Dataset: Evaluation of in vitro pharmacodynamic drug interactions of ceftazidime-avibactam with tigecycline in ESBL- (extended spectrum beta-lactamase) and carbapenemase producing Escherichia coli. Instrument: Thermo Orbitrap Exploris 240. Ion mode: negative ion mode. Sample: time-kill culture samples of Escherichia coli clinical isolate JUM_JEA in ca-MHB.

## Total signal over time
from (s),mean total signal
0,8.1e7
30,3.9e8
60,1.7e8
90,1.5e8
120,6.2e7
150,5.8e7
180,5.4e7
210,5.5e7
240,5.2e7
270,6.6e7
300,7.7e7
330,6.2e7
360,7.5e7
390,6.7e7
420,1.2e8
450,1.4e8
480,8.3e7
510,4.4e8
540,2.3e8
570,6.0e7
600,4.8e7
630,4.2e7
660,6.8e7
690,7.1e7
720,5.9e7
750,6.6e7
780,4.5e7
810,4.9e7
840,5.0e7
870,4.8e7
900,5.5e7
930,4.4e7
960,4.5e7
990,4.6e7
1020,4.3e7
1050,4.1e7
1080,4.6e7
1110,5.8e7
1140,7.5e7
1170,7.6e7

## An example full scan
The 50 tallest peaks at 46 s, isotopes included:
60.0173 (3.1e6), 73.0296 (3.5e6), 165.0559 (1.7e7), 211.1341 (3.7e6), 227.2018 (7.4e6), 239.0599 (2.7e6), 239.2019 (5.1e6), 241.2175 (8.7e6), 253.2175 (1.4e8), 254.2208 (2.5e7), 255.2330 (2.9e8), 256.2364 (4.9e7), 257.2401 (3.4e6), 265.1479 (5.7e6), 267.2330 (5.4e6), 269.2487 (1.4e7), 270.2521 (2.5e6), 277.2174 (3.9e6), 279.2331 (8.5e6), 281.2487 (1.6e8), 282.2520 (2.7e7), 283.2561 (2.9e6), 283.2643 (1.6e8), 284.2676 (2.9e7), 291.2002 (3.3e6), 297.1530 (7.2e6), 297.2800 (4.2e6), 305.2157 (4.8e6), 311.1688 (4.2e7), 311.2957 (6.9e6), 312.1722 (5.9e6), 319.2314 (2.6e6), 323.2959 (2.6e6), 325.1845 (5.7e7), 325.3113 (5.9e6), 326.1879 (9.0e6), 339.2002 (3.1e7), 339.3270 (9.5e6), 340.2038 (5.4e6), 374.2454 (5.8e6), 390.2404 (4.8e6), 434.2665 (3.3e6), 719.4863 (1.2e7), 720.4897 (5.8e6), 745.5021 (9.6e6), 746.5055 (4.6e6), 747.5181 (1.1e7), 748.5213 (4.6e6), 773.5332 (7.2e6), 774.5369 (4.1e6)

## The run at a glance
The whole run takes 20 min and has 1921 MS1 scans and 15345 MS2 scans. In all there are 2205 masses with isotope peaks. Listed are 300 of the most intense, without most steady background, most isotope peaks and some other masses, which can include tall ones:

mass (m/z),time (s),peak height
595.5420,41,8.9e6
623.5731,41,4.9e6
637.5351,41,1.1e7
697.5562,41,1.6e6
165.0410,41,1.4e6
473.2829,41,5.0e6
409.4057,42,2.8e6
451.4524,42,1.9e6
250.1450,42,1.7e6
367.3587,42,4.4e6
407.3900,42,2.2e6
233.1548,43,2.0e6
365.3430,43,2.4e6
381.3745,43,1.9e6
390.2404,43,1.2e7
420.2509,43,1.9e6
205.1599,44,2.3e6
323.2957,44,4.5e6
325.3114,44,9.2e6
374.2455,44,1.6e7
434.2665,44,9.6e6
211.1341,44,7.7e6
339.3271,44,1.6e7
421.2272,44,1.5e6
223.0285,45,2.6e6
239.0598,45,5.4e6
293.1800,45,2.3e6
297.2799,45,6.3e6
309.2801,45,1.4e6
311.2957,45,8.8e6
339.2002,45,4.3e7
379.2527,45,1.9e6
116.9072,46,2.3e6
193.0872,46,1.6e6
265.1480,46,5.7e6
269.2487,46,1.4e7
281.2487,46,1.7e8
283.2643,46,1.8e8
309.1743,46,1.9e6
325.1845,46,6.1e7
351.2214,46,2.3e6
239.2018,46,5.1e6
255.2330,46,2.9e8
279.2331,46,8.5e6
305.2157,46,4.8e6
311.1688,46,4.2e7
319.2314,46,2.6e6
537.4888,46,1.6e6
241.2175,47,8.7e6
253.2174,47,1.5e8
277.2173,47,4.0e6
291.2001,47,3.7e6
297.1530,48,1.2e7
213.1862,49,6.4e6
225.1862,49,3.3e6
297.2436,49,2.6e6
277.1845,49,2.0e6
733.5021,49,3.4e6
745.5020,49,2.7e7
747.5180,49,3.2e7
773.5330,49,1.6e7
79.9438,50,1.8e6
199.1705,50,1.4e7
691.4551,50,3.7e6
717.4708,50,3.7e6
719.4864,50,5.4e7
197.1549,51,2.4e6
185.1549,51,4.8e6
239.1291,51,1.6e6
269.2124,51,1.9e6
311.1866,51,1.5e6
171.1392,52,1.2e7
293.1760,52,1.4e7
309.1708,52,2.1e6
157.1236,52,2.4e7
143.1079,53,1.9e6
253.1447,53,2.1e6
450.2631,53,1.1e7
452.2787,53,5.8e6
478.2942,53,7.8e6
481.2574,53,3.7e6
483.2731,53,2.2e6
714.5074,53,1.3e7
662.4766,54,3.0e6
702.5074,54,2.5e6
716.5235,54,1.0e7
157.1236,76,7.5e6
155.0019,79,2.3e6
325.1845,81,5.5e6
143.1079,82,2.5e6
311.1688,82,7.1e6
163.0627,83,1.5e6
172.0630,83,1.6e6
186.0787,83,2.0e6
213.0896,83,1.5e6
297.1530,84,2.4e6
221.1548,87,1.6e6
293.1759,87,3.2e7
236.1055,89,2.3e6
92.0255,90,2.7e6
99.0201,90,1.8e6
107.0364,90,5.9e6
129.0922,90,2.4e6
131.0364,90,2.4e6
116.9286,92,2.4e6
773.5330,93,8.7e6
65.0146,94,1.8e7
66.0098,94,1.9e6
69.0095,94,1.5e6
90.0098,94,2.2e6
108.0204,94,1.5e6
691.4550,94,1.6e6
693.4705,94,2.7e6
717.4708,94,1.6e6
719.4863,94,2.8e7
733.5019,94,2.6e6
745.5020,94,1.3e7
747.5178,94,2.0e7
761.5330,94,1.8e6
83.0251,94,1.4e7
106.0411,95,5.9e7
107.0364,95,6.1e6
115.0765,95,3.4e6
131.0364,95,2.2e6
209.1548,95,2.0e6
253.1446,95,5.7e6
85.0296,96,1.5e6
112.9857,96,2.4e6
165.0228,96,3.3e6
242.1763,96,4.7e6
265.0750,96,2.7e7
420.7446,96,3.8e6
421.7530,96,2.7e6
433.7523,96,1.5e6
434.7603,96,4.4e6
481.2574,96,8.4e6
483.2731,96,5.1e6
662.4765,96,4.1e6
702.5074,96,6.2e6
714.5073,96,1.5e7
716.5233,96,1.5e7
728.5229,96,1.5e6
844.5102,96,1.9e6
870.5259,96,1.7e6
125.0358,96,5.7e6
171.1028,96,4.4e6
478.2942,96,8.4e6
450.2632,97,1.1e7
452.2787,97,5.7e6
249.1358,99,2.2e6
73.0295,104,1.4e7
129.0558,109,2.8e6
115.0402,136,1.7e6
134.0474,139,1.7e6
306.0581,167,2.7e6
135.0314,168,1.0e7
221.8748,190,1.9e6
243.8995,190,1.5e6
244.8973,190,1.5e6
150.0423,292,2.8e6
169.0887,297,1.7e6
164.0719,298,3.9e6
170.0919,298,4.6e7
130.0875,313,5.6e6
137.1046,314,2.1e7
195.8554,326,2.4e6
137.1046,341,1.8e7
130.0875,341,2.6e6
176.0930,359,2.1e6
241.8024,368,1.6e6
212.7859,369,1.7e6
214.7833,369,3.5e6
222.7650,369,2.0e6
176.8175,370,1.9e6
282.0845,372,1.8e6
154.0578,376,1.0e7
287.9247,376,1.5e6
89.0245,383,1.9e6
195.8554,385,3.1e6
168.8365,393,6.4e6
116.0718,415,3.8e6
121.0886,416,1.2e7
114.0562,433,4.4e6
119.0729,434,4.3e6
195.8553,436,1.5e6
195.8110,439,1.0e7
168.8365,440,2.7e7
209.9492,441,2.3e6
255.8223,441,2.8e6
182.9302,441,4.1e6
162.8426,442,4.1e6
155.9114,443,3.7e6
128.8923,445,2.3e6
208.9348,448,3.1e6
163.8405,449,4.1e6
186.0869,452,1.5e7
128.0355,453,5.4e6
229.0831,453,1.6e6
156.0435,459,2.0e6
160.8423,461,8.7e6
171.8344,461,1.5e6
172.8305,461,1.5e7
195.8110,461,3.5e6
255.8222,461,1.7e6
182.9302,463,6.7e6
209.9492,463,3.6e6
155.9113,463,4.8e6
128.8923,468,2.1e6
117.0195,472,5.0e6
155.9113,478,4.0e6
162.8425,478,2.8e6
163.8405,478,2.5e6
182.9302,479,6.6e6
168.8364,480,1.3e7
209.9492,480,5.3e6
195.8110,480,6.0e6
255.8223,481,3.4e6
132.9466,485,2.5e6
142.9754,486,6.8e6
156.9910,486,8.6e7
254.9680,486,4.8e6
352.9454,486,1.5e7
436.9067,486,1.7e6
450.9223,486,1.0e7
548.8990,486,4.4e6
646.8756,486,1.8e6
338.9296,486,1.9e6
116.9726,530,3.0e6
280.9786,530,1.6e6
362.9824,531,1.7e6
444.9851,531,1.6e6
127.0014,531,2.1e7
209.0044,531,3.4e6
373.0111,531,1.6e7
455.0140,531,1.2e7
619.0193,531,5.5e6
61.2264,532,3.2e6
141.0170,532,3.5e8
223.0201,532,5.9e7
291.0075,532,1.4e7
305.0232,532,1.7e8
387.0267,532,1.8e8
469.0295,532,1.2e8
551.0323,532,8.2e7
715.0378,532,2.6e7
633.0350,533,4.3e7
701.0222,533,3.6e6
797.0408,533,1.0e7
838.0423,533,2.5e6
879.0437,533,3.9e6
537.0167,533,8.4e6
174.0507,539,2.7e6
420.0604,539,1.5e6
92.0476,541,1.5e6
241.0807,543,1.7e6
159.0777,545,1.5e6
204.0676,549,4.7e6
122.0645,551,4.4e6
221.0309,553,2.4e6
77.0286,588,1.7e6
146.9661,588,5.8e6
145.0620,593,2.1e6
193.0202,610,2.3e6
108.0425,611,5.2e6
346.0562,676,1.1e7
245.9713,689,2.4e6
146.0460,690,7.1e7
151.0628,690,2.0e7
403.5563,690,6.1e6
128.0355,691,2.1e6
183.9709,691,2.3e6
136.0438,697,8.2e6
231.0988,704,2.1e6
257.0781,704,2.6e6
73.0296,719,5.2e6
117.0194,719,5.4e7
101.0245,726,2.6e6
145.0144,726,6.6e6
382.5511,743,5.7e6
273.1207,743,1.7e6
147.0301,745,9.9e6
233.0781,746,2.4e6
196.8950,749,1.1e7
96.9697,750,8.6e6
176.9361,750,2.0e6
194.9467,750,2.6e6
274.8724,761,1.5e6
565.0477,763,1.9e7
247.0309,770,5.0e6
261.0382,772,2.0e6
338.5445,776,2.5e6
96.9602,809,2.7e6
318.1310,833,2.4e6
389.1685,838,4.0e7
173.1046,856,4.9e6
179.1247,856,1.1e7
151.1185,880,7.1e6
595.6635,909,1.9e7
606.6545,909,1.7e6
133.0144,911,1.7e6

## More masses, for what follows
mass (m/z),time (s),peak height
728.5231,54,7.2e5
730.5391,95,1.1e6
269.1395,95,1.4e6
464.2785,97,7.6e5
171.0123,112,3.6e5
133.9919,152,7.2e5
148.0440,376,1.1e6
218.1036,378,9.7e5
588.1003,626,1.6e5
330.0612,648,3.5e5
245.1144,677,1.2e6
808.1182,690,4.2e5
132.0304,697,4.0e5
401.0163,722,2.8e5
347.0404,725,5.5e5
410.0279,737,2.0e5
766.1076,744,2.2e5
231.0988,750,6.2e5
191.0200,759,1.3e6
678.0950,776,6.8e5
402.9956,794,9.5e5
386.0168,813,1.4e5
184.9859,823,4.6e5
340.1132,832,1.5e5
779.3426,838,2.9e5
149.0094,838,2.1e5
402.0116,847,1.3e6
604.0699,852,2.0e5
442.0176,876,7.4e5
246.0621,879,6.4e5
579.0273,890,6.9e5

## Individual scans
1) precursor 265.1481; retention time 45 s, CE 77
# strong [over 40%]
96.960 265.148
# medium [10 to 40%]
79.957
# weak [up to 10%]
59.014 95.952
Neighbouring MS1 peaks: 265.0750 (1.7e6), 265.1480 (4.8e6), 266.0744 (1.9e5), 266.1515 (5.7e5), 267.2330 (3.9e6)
[M-H]- of C12H26O4S: Dodecyl sulfate, CCCCCCCCCCCCOS(=O)(=O)O, or an isomer much like it. (p = 0.91). Class: Organic sulfuric acids and derivatives.
Peaks:
59.014 C2H3O2-
96.960 HO4S- loss of C12H24
265.148 C12H25O4S- precursor

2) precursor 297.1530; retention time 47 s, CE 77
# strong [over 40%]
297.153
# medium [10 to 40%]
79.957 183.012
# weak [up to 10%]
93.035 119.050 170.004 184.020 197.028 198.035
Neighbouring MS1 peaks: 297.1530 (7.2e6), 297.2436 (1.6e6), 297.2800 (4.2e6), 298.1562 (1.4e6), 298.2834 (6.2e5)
[M-H]- of C16H26O3S; a weak lead is 4-decan-3-ylbenzenesulfonic acid, CCCCCCCC(CC)c1ccc(S(=O)(=O)O)cc1 or something close to it. (p = 0.51). Class: Benzene and substituted derivatives.
Ranked candidates for C16H26O3S [M-H]-:
4-decan-3-ylbenzenesulfonic acid, CCCCCCCC(CC)c1ccc(S(=O)(=O)O)cc1 0.26
4-decan-5-ylbenzenesulfonic acid, CCCCCC(CCCC)c1ccc(S(=O)(=O)O)cc1 0.13
C10-LAS, CCCCCCC(CCC)c1ccc(S(=O)(=O)O)cc1 0.10
4-decan-2-ylbenzenesulfonic acid, CCCCCCCCC(C)c1ccc(S(=O)(=O)O)cc1 0.09
something else 0.42
Peaks:
93.035 C6H5O-
119.050 C8H7O- loss of C8H18O2S
183.012 C8H7O3S- loss of C8H18
184.020 C8H8O3S-•
297.153 C16H25O3S- precursor

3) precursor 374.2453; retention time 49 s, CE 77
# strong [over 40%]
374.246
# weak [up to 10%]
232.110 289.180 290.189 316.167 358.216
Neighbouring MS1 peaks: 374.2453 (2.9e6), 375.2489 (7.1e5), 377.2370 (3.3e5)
Tentatively CC(C)(C)C(=O)Nc1cc(NC(=O)C(C)(C)C)cc(NC(=O)C(C)(C)C)c1 (C21H33N3O3, [M-H]-). (p = 0.65). Class: Benzene and substituted derivatives.
Ranked candidates for C21H33N3O3 [M-H]-:
CC(C)(C)C(=O)Nc1cc(NC(=O)C(C)(C)C)cc(NC(=O)C(C)(C)C)c1 0.65
CC(C)(C)C(=O)Nc1ccc(NC(=O)C(C)(C)C)c(NC(=O)C(C)(C)C)c1 0.03
something else 0.32
Peaks:
232.110 C12H14N3O2- loss of C9H18O
289.180 C16H23N3O2-•
290.189 C16H24N3O2- loss of C5H8O
316.167 C17H22N3O3- loss of C4H10
374.246 C21H32N3O3- precursor

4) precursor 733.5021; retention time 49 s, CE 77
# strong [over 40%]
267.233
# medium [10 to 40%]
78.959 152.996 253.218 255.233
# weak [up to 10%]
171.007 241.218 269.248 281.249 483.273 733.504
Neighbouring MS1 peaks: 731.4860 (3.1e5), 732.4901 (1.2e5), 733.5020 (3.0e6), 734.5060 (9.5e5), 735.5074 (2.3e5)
Lipid: PG 16:0_17:1 (C39H75O10P, [M-H]-).
Peaks:
78.959 O3P-
152.996 C3H6O5P-
171.007 C3H8O6P-
253.218 C16H29O2-
255.233 C16H31O2-
267.233 C17H31O2-
281.249 C18H33O2-
733.504 C39H74O10P- precursor

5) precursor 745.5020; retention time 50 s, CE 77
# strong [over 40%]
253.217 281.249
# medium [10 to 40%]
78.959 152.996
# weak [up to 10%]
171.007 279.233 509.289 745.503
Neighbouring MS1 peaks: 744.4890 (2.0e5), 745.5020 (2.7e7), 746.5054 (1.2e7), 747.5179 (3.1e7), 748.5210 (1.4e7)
PG 16:1_18:1, C40H75O10P, [M-H]-; phosphatidylglycerol (or its isomer BMP) by its class-specific fragments.
Peaks:
78.959 O3P-
152.996 C3H6O5P-
253.217 C16H29O2-
281.249 C18H33O2-
745.503 C40H74O10P- precursor

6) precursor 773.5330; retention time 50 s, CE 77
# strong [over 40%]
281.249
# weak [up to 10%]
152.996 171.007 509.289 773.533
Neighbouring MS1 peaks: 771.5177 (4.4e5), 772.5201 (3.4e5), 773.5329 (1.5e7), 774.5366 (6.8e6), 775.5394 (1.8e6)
PG 18:1_18:1, C42H79O10P, [M-H]-; phosphatidylglycerol (or its isomer BMP) by its class-specific fragments.
Peaks:
152.996 C3H6O5P-
281.249 C18H33O2-
773.533 C42H78O10P- precursor

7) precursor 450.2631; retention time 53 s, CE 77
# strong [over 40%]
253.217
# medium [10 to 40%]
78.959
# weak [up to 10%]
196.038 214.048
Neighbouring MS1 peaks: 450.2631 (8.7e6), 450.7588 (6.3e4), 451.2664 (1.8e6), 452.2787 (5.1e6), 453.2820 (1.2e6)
Fragments are those of a lysophosphatidylethanolamine. Mass fits LPE 16:1, C21H42NO7P, as [M-H]-.
Peaks:
78.959 O3P-
253.217 C16H29O2- loss of C5H12NO5P

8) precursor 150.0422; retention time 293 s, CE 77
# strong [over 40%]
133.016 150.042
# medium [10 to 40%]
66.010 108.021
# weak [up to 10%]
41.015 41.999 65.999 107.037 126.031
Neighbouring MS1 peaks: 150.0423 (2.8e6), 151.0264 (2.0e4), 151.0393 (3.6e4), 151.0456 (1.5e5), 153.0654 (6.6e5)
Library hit: guanine; C5H5N5O; [M-H]-; Nc1nc(=O)c2[nH]cnc2[nH]1. Class: Organoheterocyclic compounds > Imidazopyrimidines.
Peaks:
107.037 C4H3N4- loss of HNCO
108.021 C4H2N3O- loss of CH2N2
150.042 C5H4N5O- precursor

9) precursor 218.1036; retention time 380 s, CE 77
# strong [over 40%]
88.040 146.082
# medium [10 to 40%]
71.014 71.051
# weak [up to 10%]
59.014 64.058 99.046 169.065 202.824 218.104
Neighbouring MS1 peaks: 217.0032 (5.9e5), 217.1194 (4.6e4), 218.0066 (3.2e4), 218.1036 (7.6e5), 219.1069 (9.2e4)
Level 2: pantothenic acid | C9H17NO5 | [M-H]- | C(=O)(NCCC(=O)O)C(O)C(C)(C)CO. Class: Organic oxygen compounds / Organooxygen compounds.
Peaks:
59.014 C2H3O2- acetate or sugar cross-ring ion
71.014 C3H3O2- loss of C6H13NO3
71.051 C4H7O- loss of C5H9NO4
88.040 C3H6NO2- loss of C6H10O3
99.046 C5H7O2- loss of C4H9NO3
146.082 C6H12NO3- loss of C3H4O2
218.104 C9H16NO5- precursor

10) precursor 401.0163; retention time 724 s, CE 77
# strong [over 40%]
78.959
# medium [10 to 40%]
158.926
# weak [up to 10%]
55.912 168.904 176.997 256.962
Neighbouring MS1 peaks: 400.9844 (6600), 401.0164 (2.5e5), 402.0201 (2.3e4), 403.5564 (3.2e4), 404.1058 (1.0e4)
[M-H]- of C10H16N2O11P2, probably TDP, Cc1cn(C2CC(O)C(COP(=O)(O)OP(=O)(O)O)O2)c(=O)[nH]c1=O. (p = 0.72). Class: Pyrimidine nucleotides.
Ranked candidates for C10H16N2O11P2 [M-H]-:
TDP, Cc1cn(C2CC(O)C(COP(=O)(O)OP(=O)(O)O)O2)c(=O)[nH]c1=O 0.72
NOC1=NC(=O)C(C2CC(O)C(COP(=O)(O)OP(=O)(O)O)O2)C=C1 0.03
something else 0.25
Peaks:
78.959 O3P- metaphosphate
176.997 C5H6O5P-
256.962 C5H7O8P2- loss of C5H8N2O3

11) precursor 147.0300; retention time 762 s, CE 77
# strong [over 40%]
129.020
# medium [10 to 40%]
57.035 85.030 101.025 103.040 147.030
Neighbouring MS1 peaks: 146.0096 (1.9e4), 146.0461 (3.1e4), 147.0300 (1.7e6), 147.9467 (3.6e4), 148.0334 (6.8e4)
C5H8O5, seen as [M-H]-. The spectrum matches 2-Hydroxyglutaric acid, O=C(O)CCC(O)C(=O)O (MSI level 2). The isomer 3-Hydroxyglutaric acid (O=C(O)CC(O)CC(=O)O) fits about as well. Class: Organic acids and derivatives > Hydroxy acids and derivatives.
Peaks:
57.035 C3H5O- loss of C2H2O4
85.030 C4H5O2- loss of CH2O3
101.025 C4H5O3- loss of CH2O2
103.040 C4H7O3- loss of CO2
129.020 C5H5O4- loss of H2O
147.030 C5H7O5- precursor

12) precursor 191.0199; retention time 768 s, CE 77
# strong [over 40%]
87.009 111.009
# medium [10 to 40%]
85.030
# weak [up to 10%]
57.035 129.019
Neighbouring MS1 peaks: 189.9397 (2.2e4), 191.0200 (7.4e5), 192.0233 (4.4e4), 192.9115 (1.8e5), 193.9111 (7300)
Level 2: Citric acid | C6H8O7 | [M-H]- | OC(=O)CC(O)(CC(=O)O)C(=O)O Regioisomers cannot be ruled out by MS2. Compound class: Organic acids and derivatives > Carboxylic acids and derivatives.
Peaks:
57.035 C3H5O- loss of C3H2O6
85.030 C4H5O2- loss of C2H2O5
87.009 C3H3O3- loss of C3H4O4
111.009 C5H3O3- loss of CH4O4
129.019 C5H5O4- loss of CH2O3

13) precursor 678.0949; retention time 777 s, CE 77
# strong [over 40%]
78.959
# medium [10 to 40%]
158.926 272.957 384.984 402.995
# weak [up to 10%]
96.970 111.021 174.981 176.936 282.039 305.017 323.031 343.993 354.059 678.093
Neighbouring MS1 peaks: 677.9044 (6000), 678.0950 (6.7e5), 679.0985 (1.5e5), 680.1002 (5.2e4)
[M-H]- of C20H31N3O19P2, probably UDP-N-acetylmuramic acid, CC(=O)NC1C(OP(=O)(O)OP(=O)(O)OCC2OC(n3ccc(=O)[nH]c3=O)C(O)C2O)OC(CO)C(O)C1OC(C)C(=O)O. (p = 0.71). Class: Pyrimidine nucleotides.
Ranked candidates for C20H31N3O19P2 [M-H]-:
UDP-N-acetylmuramic acid, CC(=O)NC1C(OP(=O)(O)OP(=O)(O)OCC2OC(n3ccc(=O)[nH]c3=O)C(O)C2O)OC(CO)C(O)C1OC(C)C(=O)O 0.71
CC(=O)NC1C(OP(=O)(O)OP(=O)(O)OCC2OC(n3ccc(=O)[nH]c3=O)C(O)C2O)OC(CO)C(O)C1OC(=O)CCO 0.07
something else 0.22
Peaks:
78.959 O3P- metaphosphate
96.970 H2O4P- dihydrogen phosphate
111.021 C4H3N2O2-
272.957 C5H7O9P2-
282.039 C8H13NO8P-
678.093 C20H30N3O19P2- precursor

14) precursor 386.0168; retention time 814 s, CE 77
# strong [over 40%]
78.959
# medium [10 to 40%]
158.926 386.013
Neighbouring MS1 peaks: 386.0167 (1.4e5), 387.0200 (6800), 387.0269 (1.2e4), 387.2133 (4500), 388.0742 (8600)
[M-H]- of C9H15N3O10P2, probably 2'-deoxycytidine 5'-diphosphate, Nc1ccn(C2CC(O)C(COP(=O)(O)OP(=O)(O)O)O2)c(=O)n1. (p = 0.82).
Ranked candidates for C9H15N3O10P2 [M-H]-:
2'-deoxycytidine 5'-diphosphate, Nc1ccn(C2CC(O)C(COP(=O)(O)OP(=O)(O)O)O2)c(=O)n1 0.82
something else 0.18
Peaks:
78.959 O3P- metaphosphate
386.013 C9H14N3O10P2- precursor

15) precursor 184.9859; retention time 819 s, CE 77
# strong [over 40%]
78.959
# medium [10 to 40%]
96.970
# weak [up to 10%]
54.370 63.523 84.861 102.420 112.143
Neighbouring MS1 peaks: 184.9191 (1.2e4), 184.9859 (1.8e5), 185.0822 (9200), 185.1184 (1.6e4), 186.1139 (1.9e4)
[M-H]- of C3H7O7P; a weak lead is 3-phosphoglyceric acid, O=C(O)C(O)COP(=O)(O)O or something close to it. (p = 0.52).
Ranked candidates for C3H7O7P [M-H]-:
3-phosphoglyceric acid, O=C(O)C(O)COP(=O)(O)O 0.48
2-phosphoglyceric acid, O=C(O)C(CO)OP(=O)(O)O 0.19
(3,3-dihydroxy-2-oxopropyl) dihydrogen phosphate, O=C(COP(=O)(O)O)C(O)O 0.03
something else 0.30
Peaks:
78.959 O3P- loss of C3H6O4
96.970 H2O4P- loss of C3H4O3

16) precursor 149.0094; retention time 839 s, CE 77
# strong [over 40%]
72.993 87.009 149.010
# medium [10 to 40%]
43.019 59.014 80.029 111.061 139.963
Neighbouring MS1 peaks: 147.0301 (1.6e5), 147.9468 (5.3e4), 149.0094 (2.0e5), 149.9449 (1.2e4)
[M-H]- of C4H6O6, probably Tartaric acid, O=C(O)C(O)C(O)C(=O)O. (p = 0.77).
Ranked candidates for C4H6O6 [M-H]-:
Tartaric acid, O=C(O)C(O)C(O)C(=O)O 0.77
3-carboxyoxy-2-hydroxypropanoic acid, O=C(O)OCC(O)C(=O)O 0.03
something else 0.20
Peaks:
43.019 C2H3O- loss of C2H2O5
59.014 C2H3O2- acetate or sugar cross-ring ion
72.993 C2HO3- loss of C2H4O3
87.009 C3H3O3- loss of CH2O3
149.010 C4H5O6- precursor

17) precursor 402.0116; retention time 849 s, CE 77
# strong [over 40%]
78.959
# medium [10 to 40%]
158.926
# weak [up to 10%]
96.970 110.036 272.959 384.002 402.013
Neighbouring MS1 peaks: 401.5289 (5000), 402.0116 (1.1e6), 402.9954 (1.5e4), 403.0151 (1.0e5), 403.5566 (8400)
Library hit: Cytidine 5'-diphosphate; C9H15N3O11P2; [M-H]-; N=c1ccn(C2OC(COP(=O)(O)OP(=O)(O)O)C(O)C2O)c(O)n1. (Pyrimidine nucleotides).
Peaks:
78.959 O3P- metaphosphate
96.970 H2O4P- dihydrogen phosphate
110.036 C4H4N3O-
402.013 C9H14N3O11P2- precursor

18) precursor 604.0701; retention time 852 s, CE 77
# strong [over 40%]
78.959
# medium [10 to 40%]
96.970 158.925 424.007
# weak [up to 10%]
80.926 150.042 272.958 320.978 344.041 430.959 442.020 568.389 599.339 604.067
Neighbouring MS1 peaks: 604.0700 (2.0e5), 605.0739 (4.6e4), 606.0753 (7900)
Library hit: Guanosine diphosphate mannose; C16H25N5O16P2; [M-H]-; N=c1nc(O)c2ncn(C3OC(COP(=O)(O)OP(=O)(O)OC4OC(CO)C(O)C(O)C4O)C(O)C3O)c2[nH]1. No standard was run, so an isomer is possible. Class: Nucleosides, nucleotides, and analogues > Purine nucleotides.
Peaks:
78.959 O3P-
96.970 H2O4P-
424.007 C10H12N5O10P2- loss of C6H12O6
442.020 C15H14N3O9P2-
604.067 C16H24N5O16P2- precursor

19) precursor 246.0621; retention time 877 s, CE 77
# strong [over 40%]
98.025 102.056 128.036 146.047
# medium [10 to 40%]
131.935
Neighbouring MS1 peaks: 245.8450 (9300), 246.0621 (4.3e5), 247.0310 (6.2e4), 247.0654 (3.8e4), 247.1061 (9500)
[M-H]- of C9H13NO7, probably N(2)-Succinylglutamate, O=C(O)CCC(=O)NC(CCC(=O)O)C(=O)O. (p = 0.71). Class: Carboxylic acids and derivatives.
Ranked candidates for C9H13NO7 [M-H]-:
N(2)-Succinylglutamate, O=C(O)CCC(=O)NC(CCC(=O)O)C(=O)O 0.71
something else 0.29
Peaks:
98.025 C4H4NO2- loss of C5H8O5
102.056 C4H8NO2- loss of C5H4O5
128.036 C5H6NO3- loss of C4H6O4
146.047 C5H8NO4- loss of C4H4O3

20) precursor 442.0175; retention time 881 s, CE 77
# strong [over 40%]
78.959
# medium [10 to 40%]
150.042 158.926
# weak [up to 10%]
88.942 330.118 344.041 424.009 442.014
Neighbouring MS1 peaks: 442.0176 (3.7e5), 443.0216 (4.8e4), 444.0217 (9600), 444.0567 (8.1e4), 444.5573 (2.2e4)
Putatively Guanosine diphosphate (C10H15N5O11P2, [M-H]-): Nc1nc(=O)c2ncn(C3OC(COP(=O)(O)OP(=O)(O)O)C(O)C3O)c2[nH]1. (Nucleosides, nucleotides, and analogues / Purine nucleotides).
Peaks:
78.959 O3P- metaphosphate
150.042 C5H4N5O-
344.041 C10H11N5O7P- loss of H3PO4
442.014 C10H14N5O11P2- precursor

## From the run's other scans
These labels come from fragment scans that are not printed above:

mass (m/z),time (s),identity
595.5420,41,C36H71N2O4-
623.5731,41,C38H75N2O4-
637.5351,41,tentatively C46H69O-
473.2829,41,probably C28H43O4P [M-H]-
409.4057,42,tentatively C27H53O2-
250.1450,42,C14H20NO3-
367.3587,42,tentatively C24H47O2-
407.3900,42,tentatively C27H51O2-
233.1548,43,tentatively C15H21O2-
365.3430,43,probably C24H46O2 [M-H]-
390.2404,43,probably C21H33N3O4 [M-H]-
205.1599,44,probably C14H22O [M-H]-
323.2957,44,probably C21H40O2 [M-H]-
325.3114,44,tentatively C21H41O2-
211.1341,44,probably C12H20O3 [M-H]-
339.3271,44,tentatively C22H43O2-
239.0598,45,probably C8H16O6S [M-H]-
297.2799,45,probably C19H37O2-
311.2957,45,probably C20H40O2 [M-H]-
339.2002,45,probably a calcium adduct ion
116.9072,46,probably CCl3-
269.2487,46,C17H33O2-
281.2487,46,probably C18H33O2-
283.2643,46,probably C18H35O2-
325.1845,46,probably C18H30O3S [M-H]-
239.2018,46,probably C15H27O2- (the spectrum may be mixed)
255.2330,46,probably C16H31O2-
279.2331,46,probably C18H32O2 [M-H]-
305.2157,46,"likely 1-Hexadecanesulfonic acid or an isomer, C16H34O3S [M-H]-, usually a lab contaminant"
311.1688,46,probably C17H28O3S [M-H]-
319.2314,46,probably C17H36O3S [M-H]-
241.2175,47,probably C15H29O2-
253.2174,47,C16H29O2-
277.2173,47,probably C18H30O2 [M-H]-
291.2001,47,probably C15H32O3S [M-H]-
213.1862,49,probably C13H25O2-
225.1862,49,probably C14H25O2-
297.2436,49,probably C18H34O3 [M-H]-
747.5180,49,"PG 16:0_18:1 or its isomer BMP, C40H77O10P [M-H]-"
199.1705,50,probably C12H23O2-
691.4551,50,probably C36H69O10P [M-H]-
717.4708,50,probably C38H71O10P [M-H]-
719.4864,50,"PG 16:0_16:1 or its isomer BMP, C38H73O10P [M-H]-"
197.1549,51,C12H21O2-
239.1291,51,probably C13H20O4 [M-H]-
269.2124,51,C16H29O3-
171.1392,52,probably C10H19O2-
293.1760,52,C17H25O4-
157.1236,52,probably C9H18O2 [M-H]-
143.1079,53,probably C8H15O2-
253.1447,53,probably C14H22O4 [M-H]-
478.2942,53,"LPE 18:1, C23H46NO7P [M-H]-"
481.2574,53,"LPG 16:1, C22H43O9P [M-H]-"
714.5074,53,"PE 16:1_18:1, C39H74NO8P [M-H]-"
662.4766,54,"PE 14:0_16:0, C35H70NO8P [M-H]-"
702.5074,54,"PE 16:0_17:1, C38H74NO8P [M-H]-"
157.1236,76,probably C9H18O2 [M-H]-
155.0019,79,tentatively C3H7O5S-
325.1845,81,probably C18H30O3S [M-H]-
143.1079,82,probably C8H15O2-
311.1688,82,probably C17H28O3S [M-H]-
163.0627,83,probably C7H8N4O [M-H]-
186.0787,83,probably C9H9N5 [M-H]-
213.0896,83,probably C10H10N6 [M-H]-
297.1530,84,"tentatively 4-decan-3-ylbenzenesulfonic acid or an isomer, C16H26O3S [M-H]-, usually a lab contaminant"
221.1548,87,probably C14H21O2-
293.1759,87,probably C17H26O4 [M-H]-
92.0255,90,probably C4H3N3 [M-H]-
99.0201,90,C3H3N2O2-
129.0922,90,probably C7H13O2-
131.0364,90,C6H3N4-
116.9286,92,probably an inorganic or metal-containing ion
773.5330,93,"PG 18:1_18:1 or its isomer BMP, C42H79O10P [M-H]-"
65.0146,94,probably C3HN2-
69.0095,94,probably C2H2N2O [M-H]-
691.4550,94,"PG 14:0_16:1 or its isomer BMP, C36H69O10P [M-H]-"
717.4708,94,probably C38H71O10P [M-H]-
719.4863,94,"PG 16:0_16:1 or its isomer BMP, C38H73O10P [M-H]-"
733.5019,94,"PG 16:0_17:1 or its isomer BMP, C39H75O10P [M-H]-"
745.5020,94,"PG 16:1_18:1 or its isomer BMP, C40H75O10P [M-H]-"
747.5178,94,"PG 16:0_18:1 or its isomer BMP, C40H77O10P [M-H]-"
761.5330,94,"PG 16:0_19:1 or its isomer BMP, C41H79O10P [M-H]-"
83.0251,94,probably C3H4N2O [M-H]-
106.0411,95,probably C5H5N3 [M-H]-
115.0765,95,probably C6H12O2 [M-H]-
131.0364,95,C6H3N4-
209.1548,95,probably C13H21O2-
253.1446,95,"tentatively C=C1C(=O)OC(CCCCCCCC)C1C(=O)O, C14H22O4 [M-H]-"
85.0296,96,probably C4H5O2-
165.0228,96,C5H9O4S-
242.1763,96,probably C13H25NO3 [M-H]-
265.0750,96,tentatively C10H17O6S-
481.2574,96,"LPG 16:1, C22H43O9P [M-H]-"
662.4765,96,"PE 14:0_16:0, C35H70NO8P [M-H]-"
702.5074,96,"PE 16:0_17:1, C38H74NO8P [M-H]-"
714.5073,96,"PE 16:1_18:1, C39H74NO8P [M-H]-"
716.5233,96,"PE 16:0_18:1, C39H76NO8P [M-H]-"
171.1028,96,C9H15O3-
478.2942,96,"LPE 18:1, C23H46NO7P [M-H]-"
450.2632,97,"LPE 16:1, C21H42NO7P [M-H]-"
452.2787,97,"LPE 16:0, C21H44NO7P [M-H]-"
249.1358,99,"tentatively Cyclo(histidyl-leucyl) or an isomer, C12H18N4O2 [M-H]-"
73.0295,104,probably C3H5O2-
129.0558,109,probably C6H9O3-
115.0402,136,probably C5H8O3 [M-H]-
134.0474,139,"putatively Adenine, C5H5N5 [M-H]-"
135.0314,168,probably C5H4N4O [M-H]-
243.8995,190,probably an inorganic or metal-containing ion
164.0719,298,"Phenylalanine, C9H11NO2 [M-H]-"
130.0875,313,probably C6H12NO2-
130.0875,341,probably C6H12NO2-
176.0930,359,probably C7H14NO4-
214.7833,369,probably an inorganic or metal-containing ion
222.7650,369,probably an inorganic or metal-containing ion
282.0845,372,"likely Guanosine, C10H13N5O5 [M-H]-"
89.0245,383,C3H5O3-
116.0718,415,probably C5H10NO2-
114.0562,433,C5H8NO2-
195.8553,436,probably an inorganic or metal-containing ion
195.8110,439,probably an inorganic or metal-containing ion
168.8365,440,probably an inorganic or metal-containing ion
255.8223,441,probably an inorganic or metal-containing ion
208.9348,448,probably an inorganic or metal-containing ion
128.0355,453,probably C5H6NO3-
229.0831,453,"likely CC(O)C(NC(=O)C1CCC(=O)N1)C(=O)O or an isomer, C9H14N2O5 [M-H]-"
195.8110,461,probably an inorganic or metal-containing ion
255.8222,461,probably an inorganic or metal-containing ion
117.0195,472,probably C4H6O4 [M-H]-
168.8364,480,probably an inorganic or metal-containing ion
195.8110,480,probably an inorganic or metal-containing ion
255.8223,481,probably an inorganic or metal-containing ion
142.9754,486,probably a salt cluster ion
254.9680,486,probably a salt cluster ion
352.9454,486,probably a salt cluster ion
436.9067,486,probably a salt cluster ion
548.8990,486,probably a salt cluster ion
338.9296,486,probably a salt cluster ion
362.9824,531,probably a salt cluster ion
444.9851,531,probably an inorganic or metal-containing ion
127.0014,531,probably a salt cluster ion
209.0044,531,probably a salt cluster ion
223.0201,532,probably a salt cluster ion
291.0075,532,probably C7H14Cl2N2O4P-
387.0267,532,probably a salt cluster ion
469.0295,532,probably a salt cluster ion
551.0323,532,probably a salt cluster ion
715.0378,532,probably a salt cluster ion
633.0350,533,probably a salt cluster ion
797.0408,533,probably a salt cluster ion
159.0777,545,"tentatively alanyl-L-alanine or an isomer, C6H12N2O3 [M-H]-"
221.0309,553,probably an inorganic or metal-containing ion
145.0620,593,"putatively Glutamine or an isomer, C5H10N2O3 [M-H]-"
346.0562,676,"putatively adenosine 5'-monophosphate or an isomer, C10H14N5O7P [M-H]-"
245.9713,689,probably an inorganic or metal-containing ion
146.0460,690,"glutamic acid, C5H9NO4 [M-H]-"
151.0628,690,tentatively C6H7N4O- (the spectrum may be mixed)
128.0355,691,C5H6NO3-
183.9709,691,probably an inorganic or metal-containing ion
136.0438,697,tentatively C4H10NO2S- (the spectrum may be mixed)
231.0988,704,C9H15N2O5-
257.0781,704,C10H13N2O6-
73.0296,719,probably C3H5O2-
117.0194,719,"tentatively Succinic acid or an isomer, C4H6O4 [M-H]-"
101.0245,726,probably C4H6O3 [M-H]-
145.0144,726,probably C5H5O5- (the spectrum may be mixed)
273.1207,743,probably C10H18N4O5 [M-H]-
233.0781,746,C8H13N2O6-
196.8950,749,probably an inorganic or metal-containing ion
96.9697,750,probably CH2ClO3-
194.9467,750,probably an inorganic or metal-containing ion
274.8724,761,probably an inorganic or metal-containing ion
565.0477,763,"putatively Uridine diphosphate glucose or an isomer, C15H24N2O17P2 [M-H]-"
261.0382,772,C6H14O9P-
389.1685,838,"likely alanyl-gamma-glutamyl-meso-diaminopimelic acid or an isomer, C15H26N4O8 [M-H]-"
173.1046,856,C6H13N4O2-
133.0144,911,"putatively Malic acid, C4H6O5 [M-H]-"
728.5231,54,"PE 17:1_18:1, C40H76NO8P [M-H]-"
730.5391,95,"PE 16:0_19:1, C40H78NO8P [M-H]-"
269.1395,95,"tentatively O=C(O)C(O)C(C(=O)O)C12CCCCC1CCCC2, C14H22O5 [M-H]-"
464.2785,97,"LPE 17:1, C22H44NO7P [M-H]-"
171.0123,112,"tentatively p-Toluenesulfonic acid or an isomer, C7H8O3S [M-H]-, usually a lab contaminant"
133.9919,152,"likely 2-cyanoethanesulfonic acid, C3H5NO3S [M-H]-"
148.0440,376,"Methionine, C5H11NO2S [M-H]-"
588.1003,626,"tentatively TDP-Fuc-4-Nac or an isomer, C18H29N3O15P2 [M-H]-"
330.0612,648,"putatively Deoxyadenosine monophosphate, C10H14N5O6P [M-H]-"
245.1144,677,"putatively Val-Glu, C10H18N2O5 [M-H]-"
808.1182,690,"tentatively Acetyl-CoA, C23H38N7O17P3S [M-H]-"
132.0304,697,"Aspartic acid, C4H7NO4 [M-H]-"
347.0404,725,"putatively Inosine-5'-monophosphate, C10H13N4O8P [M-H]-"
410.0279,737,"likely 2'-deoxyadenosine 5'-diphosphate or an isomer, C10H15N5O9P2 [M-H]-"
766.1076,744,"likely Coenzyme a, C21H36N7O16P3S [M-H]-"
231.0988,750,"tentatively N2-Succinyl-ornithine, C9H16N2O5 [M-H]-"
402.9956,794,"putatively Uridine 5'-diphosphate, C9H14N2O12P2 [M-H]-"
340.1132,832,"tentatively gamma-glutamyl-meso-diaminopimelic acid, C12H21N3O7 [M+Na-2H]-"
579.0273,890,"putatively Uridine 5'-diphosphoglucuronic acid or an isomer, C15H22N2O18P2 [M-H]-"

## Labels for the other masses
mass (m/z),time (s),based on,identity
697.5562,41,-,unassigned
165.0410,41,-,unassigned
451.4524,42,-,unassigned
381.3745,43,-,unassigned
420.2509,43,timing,"probably [M+HCOO]- of the molecule that gives 374.2455 (C21H33N3O3), usually a lab contaminant"
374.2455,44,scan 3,"tentatively CC(C)(C)C(=O)Nc1cc(NC(=O)C(C)(C)C)cc(NC(=O)C(C)(C)C)c1, C21H33N3O3 [M-H]-, usually a lab contaminant"
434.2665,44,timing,"probably [M+CH3COO]- of the molecule that gives 374.2455 (C21H33N3O3), usually a lab contaminant"
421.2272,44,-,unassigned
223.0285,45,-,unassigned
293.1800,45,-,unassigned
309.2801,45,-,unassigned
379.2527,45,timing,probably [M+CH3COO]- of the molecule that gives 319.2314 (C17H36O3S)
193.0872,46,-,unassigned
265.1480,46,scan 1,"Dodecyl sulfate or an isomer, C12H26O4S [M-H]-, usually a lab contaminant"
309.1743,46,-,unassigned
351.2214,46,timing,"probably [M+HCOO]- of the molecule that gives 305.2157 (likely 1-Hexadecanesulfonic acid or an isomer), usually a lab contaminant"
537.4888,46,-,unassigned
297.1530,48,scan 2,"tentatively 4-decan-3-ylbenzenesulfonic acid or an isomer, C16H26O3S [M-H]-, usually a lab contaminant"
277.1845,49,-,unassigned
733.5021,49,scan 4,"PG 16:0_17:1 or its isomer BMP, C39H75O10P [M-H]-"
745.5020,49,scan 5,"PG 16:1_18:1 or its isomer BMP, C40H75O10P [M-H]-"
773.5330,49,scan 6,"PG 18:1_18:1 or its isomer BMP, C42H79O10P [M-H]-"
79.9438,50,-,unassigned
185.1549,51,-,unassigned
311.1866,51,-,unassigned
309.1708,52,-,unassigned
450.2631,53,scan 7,"LPE 16:1, C21H42NO7P [M-H]-"
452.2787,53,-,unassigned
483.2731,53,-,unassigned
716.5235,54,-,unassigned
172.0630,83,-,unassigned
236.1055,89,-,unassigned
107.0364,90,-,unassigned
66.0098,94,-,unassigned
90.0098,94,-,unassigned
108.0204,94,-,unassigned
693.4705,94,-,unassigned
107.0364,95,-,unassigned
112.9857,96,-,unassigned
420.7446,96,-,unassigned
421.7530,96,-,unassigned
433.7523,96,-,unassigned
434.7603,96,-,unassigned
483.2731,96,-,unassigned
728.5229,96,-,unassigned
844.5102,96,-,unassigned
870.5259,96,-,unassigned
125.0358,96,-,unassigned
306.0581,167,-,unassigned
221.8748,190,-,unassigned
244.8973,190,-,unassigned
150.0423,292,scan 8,"putatively guanine, C5H5N5O [M-H]-"
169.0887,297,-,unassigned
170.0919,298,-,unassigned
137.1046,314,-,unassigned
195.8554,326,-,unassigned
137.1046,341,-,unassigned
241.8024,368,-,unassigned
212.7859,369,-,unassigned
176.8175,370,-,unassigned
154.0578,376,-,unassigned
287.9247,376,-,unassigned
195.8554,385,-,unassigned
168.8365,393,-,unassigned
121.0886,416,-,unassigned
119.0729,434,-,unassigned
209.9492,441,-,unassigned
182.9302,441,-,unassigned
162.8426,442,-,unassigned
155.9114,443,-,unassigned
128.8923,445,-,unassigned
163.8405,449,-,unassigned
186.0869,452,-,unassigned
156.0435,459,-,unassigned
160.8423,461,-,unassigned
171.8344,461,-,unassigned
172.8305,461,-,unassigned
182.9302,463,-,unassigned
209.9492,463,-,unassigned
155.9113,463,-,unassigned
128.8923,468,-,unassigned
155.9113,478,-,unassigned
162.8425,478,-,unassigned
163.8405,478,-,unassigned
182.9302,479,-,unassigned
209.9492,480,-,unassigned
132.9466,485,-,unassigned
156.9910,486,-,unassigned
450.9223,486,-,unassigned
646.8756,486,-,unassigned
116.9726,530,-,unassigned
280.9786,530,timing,probably [M+Cl]- of the molecule that gives 291.0075 (C6H13Cl2N2O2P)
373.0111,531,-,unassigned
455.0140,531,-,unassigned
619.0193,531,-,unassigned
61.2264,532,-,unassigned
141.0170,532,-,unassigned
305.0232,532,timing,probably [M+CH3COO]- of the molecule that gives 291.0075 (C6H13Cl2N2O2P)
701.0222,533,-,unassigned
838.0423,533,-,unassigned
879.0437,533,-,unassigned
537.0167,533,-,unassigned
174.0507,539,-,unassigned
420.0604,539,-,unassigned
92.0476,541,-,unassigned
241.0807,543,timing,probably [M-H+CH3COONa]- of the molecule that gives 159.0777 (tentatively alanyl-L-alanine or an isomer)
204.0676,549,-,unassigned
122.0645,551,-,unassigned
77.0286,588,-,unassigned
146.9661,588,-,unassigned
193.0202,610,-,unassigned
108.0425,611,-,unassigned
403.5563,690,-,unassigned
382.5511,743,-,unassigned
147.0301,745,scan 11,"putatively 2-Hydroxyglutaric acid or an isomer, C5H8O5 [M-H]-"
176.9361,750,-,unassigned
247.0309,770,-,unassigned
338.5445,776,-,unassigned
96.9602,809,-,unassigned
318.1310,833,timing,probably [M-H]- of the molecule that gives 340.1132 (tentatively gamma-glutamyl-meso-diaminopimelic acid)
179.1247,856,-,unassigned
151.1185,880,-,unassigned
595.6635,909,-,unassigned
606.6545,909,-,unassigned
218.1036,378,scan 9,"putatively pantothenic acid, C9H17NO5 [M-H]-"
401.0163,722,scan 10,"likely TDP, C10H16N2O11P2 [M-H]-"
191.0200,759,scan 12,"putatively Citric acid, C6H8O7 [M-H]-"
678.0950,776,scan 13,"likely UDP-N-acetylmuramic acid, C20H31N3O19P2 [M-H]-"
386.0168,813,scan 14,"likely 2'-deoxycytidine 5'-diphosphate, C9H15N3O10P2 [M-H]-"
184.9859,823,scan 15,"tentatively 3-phosphoglyceric acid or an isomer, C3H7O7P [M-H]-"
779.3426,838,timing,probably [2M-H]- of the molecule that gives 389.1685 (C15H26N4O8)
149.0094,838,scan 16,"likely Tartaric acid, C4H6O6 [M-H]-"
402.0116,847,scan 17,"putatively Cytidine 5'-diphosphate, C9H15N3O11P2 [M-H]-"
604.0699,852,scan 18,"putatively Guanosine diphosphate mannose or an isomer, C16H25N5O16P2 [M-H]-"
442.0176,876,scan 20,"putatively Guanosine diphosphate, C10H15N5O11P2 [M-H]-"
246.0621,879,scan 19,"likely N(2)-Succinylglutamate, C9H13NO7 [M-H]-"

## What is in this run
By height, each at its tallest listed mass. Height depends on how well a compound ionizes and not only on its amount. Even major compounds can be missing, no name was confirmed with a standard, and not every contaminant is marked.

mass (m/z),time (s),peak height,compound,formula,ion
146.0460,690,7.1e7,glutamic acid,C5H9NO4,[M-H]-
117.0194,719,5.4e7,tentatively Succinic acid or an isomer,C4H6O4,[M-H]-
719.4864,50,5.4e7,PG 16:0_16:1 or its isomer BMP,C38H73O10P,[M-H]-
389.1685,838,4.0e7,likely alanyl-gamma-glutamyl-meso-diaminopimelic acid or an isomer,C15H26N4O8,[M-H]-
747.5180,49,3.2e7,PG 16:0_18:1 or its isomer BMP,C40H77O10P,[M-H]-
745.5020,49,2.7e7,PG 16:1_18:1 or its isomer BMP,C40H75O10P,[M-H]-
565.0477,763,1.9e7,putatively Uridine diphosphate glucose or an isomer,C15H24N2O17P2,[M-H]-
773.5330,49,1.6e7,PG 18:1_18:1 or its isomer BMP,C42H79O10P,[M-H]-
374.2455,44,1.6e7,"tentatively CC(C)(C)C(=O)Nc1cc(NC(=O)C(C)(C)C)cc(NC(=O)C(C)(C)C)c1, usually a lab contaminant",C21H33N3O3,[M-H]-
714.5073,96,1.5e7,PE 16:1_18:1,C39H74NO8P,[M-H]-
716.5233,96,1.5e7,PE 16:0_18:1,C39H76NO8P,[M-H]-
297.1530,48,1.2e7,"tentatively 4-decan-3-ylbenzenesulfonic acid or an isomer, usually a lab contaminant",C16H26O3S,[M-H]-
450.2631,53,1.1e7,LPE 16:1,C21H42NO7P,[M-H]-
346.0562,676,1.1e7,putatively adenosine 5'-monophosphate or an isomer,C10H14N5O7P,[M-H]-
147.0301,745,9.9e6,putatively 2-Hydroxyglutaric acid or an isomer,C5H8O5,[M-H]-
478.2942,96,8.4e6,LPE 18:1,C23H46NO7P,[M-H]-
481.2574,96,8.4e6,LPG 16:1,C22H43O9P,[M-H]-
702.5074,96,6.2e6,PE 16:0_17:1,C38H74NO8P,[M-H]-
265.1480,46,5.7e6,"Dodecyl sulfate or an isomer, usually a lab contaminant",C12H26O4S,[M-H]-
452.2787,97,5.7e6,LPE 16:0,C21H44NO7P,[M-H]-
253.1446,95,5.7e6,tentatively C=C1C(=O)OC(CCCCCCCC)C1C(=O)O,C14H22O4,[M-H]-
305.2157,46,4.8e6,"likely 1-Hexadecanesulfonic acid or an isomer, usually a lab contaminant",C16H34O3S,[M-H]-
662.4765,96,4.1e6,PE 14:0_16:0,C35H70NO8P,[M-H]-
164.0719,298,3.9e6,Phenylalanine,C9H11NO2,[M-H]-
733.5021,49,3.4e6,PG 16:0_17:1 or its isomer BMP,C39H75O10P,[M-H]-
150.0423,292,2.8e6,putatively guanine,C5H5N5O,[M-H]-
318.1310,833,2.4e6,tentatively gamma-glutamyl-meso-diaminopimelic acid,C12H21N3O7,probably [M-H]-
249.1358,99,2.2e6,tentatively Cyclo(histidyl-leucyl) or an isomer,C12H18N4O2,[M-H]-
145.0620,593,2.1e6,putatively Glutamine or an isomer,C5H10N2O3,[M-H]-
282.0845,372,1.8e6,likely Guanosine,C10H13N5O5,[M-H]-
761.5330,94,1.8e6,PG 16:0_19:1 or its isomer BMP,C41H79O10P,[M-H]-
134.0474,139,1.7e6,putatively Adenine,C5H5N5,[M-H]-
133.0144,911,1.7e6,putatively Malic acid,C4H6O5,[M-H]-
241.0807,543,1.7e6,tentatively alanyl-L-alanine or an isomer,C6H12N2O3,probably [M-H+CH3COONa]-
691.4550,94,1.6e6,PG 14:0_16:1 or its isomer BMP,C36H69O10P,[M-H]-
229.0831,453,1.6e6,likely CC(O)C(NC(=O)C1CCC(=O)N1)C(=O)O or an isomer,C9H14N2O5,[M-H]-
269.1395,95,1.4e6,tentatively O=C(O)C(O)C(C(=O)O)C12CCCCC1CCCC2,C14H22O5,[M-H]-
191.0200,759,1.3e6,putatively Citric acid,C6H8O7,[M-H]-
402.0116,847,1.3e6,putatively Cytidine 5'-diphosphate,C9H15N3O11P2,[M-H]-
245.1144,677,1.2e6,putatively Val-Glu,C10H18N2O5,[M-H]-
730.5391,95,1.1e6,PE 16:0_19:1,C40H78NO8P,[M-H]-
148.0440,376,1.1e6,Methionine,C5H11NO2S,[M-H]-
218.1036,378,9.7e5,putatively pantothenic acid,C9H17NO5,[M-H]-
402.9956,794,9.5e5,putatively Uridine 5'-diphosphate,C9H14N2O12P2,[M-H]-
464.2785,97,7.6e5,LPE 17:1,C22H44NO7P,[M-H]-
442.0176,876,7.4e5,putatively Guanosine diphosphate,C10H15N5O11P2,[M-H]-
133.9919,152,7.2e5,likely 2-cyanoethanesulfonic acid,C3H5NO3S,[M-H]-
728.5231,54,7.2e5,PE 17:1_18:1,C40H76NO8P,[M-H]-
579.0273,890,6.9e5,putatively Uridine 5'-diphosphoglucuronic acid or an isomer,C15H22N2O18P2,[M-H]-
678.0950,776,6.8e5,likely UDP-N-acetylmuramic acid,C20H31N3O19P2,[M-H]-
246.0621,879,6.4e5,likely N(2)-Succinylglutamate,C9H13NO7,[M-H]-
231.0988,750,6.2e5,tentatively N2-Succinyl-ornithine,C9H16N2O5,[M-H]-
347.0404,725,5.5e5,putatively Inosine-5'-monophosphate,C10H13N4O8P,[M-H]-
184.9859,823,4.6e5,tentatively 3-phosphoglyceric acid or an isomer,C3H7O7P,[M-H]-
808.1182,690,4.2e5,tentatively Acetyl-CoA,C23H38N7O17P3S,[M-H]-
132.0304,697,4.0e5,Aspartic acid,C4H7NO4,[M-H]-
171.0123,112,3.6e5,"tentatively p-Toluenesulfonic acid or an isomer, usually a lab contaminant",C7H8O3S,[M-H]-
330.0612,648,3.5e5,putatively Deoxyadenosine monophosphate,C10H14N5O6P,[M-H]-
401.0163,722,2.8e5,likely TDP,C10H16N2O11P2,[M-H]-
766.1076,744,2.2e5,likely Coenzyme a,C21H36N7O16P3S,[M-H]-
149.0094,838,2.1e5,likely Tartaric acid,C4H6O6,[M-H]-
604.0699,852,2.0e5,putatively Guanosine diphosphate mannose or an isomer,C16H25N5O16P2,[M-H]-
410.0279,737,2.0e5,likely 2'-deoxyadenosine 5'-diphosphate or an isomer,C10H15N5O9P2,[M-H]-
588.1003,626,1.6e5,tentatively TDP-Fuc-4-Nac or an isomer,C18H29N3O15P2,[M-H]-
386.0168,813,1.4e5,likely 2'-deoxycytidine 5'-diphosphate,C9H15N3O10P2,[M-H]-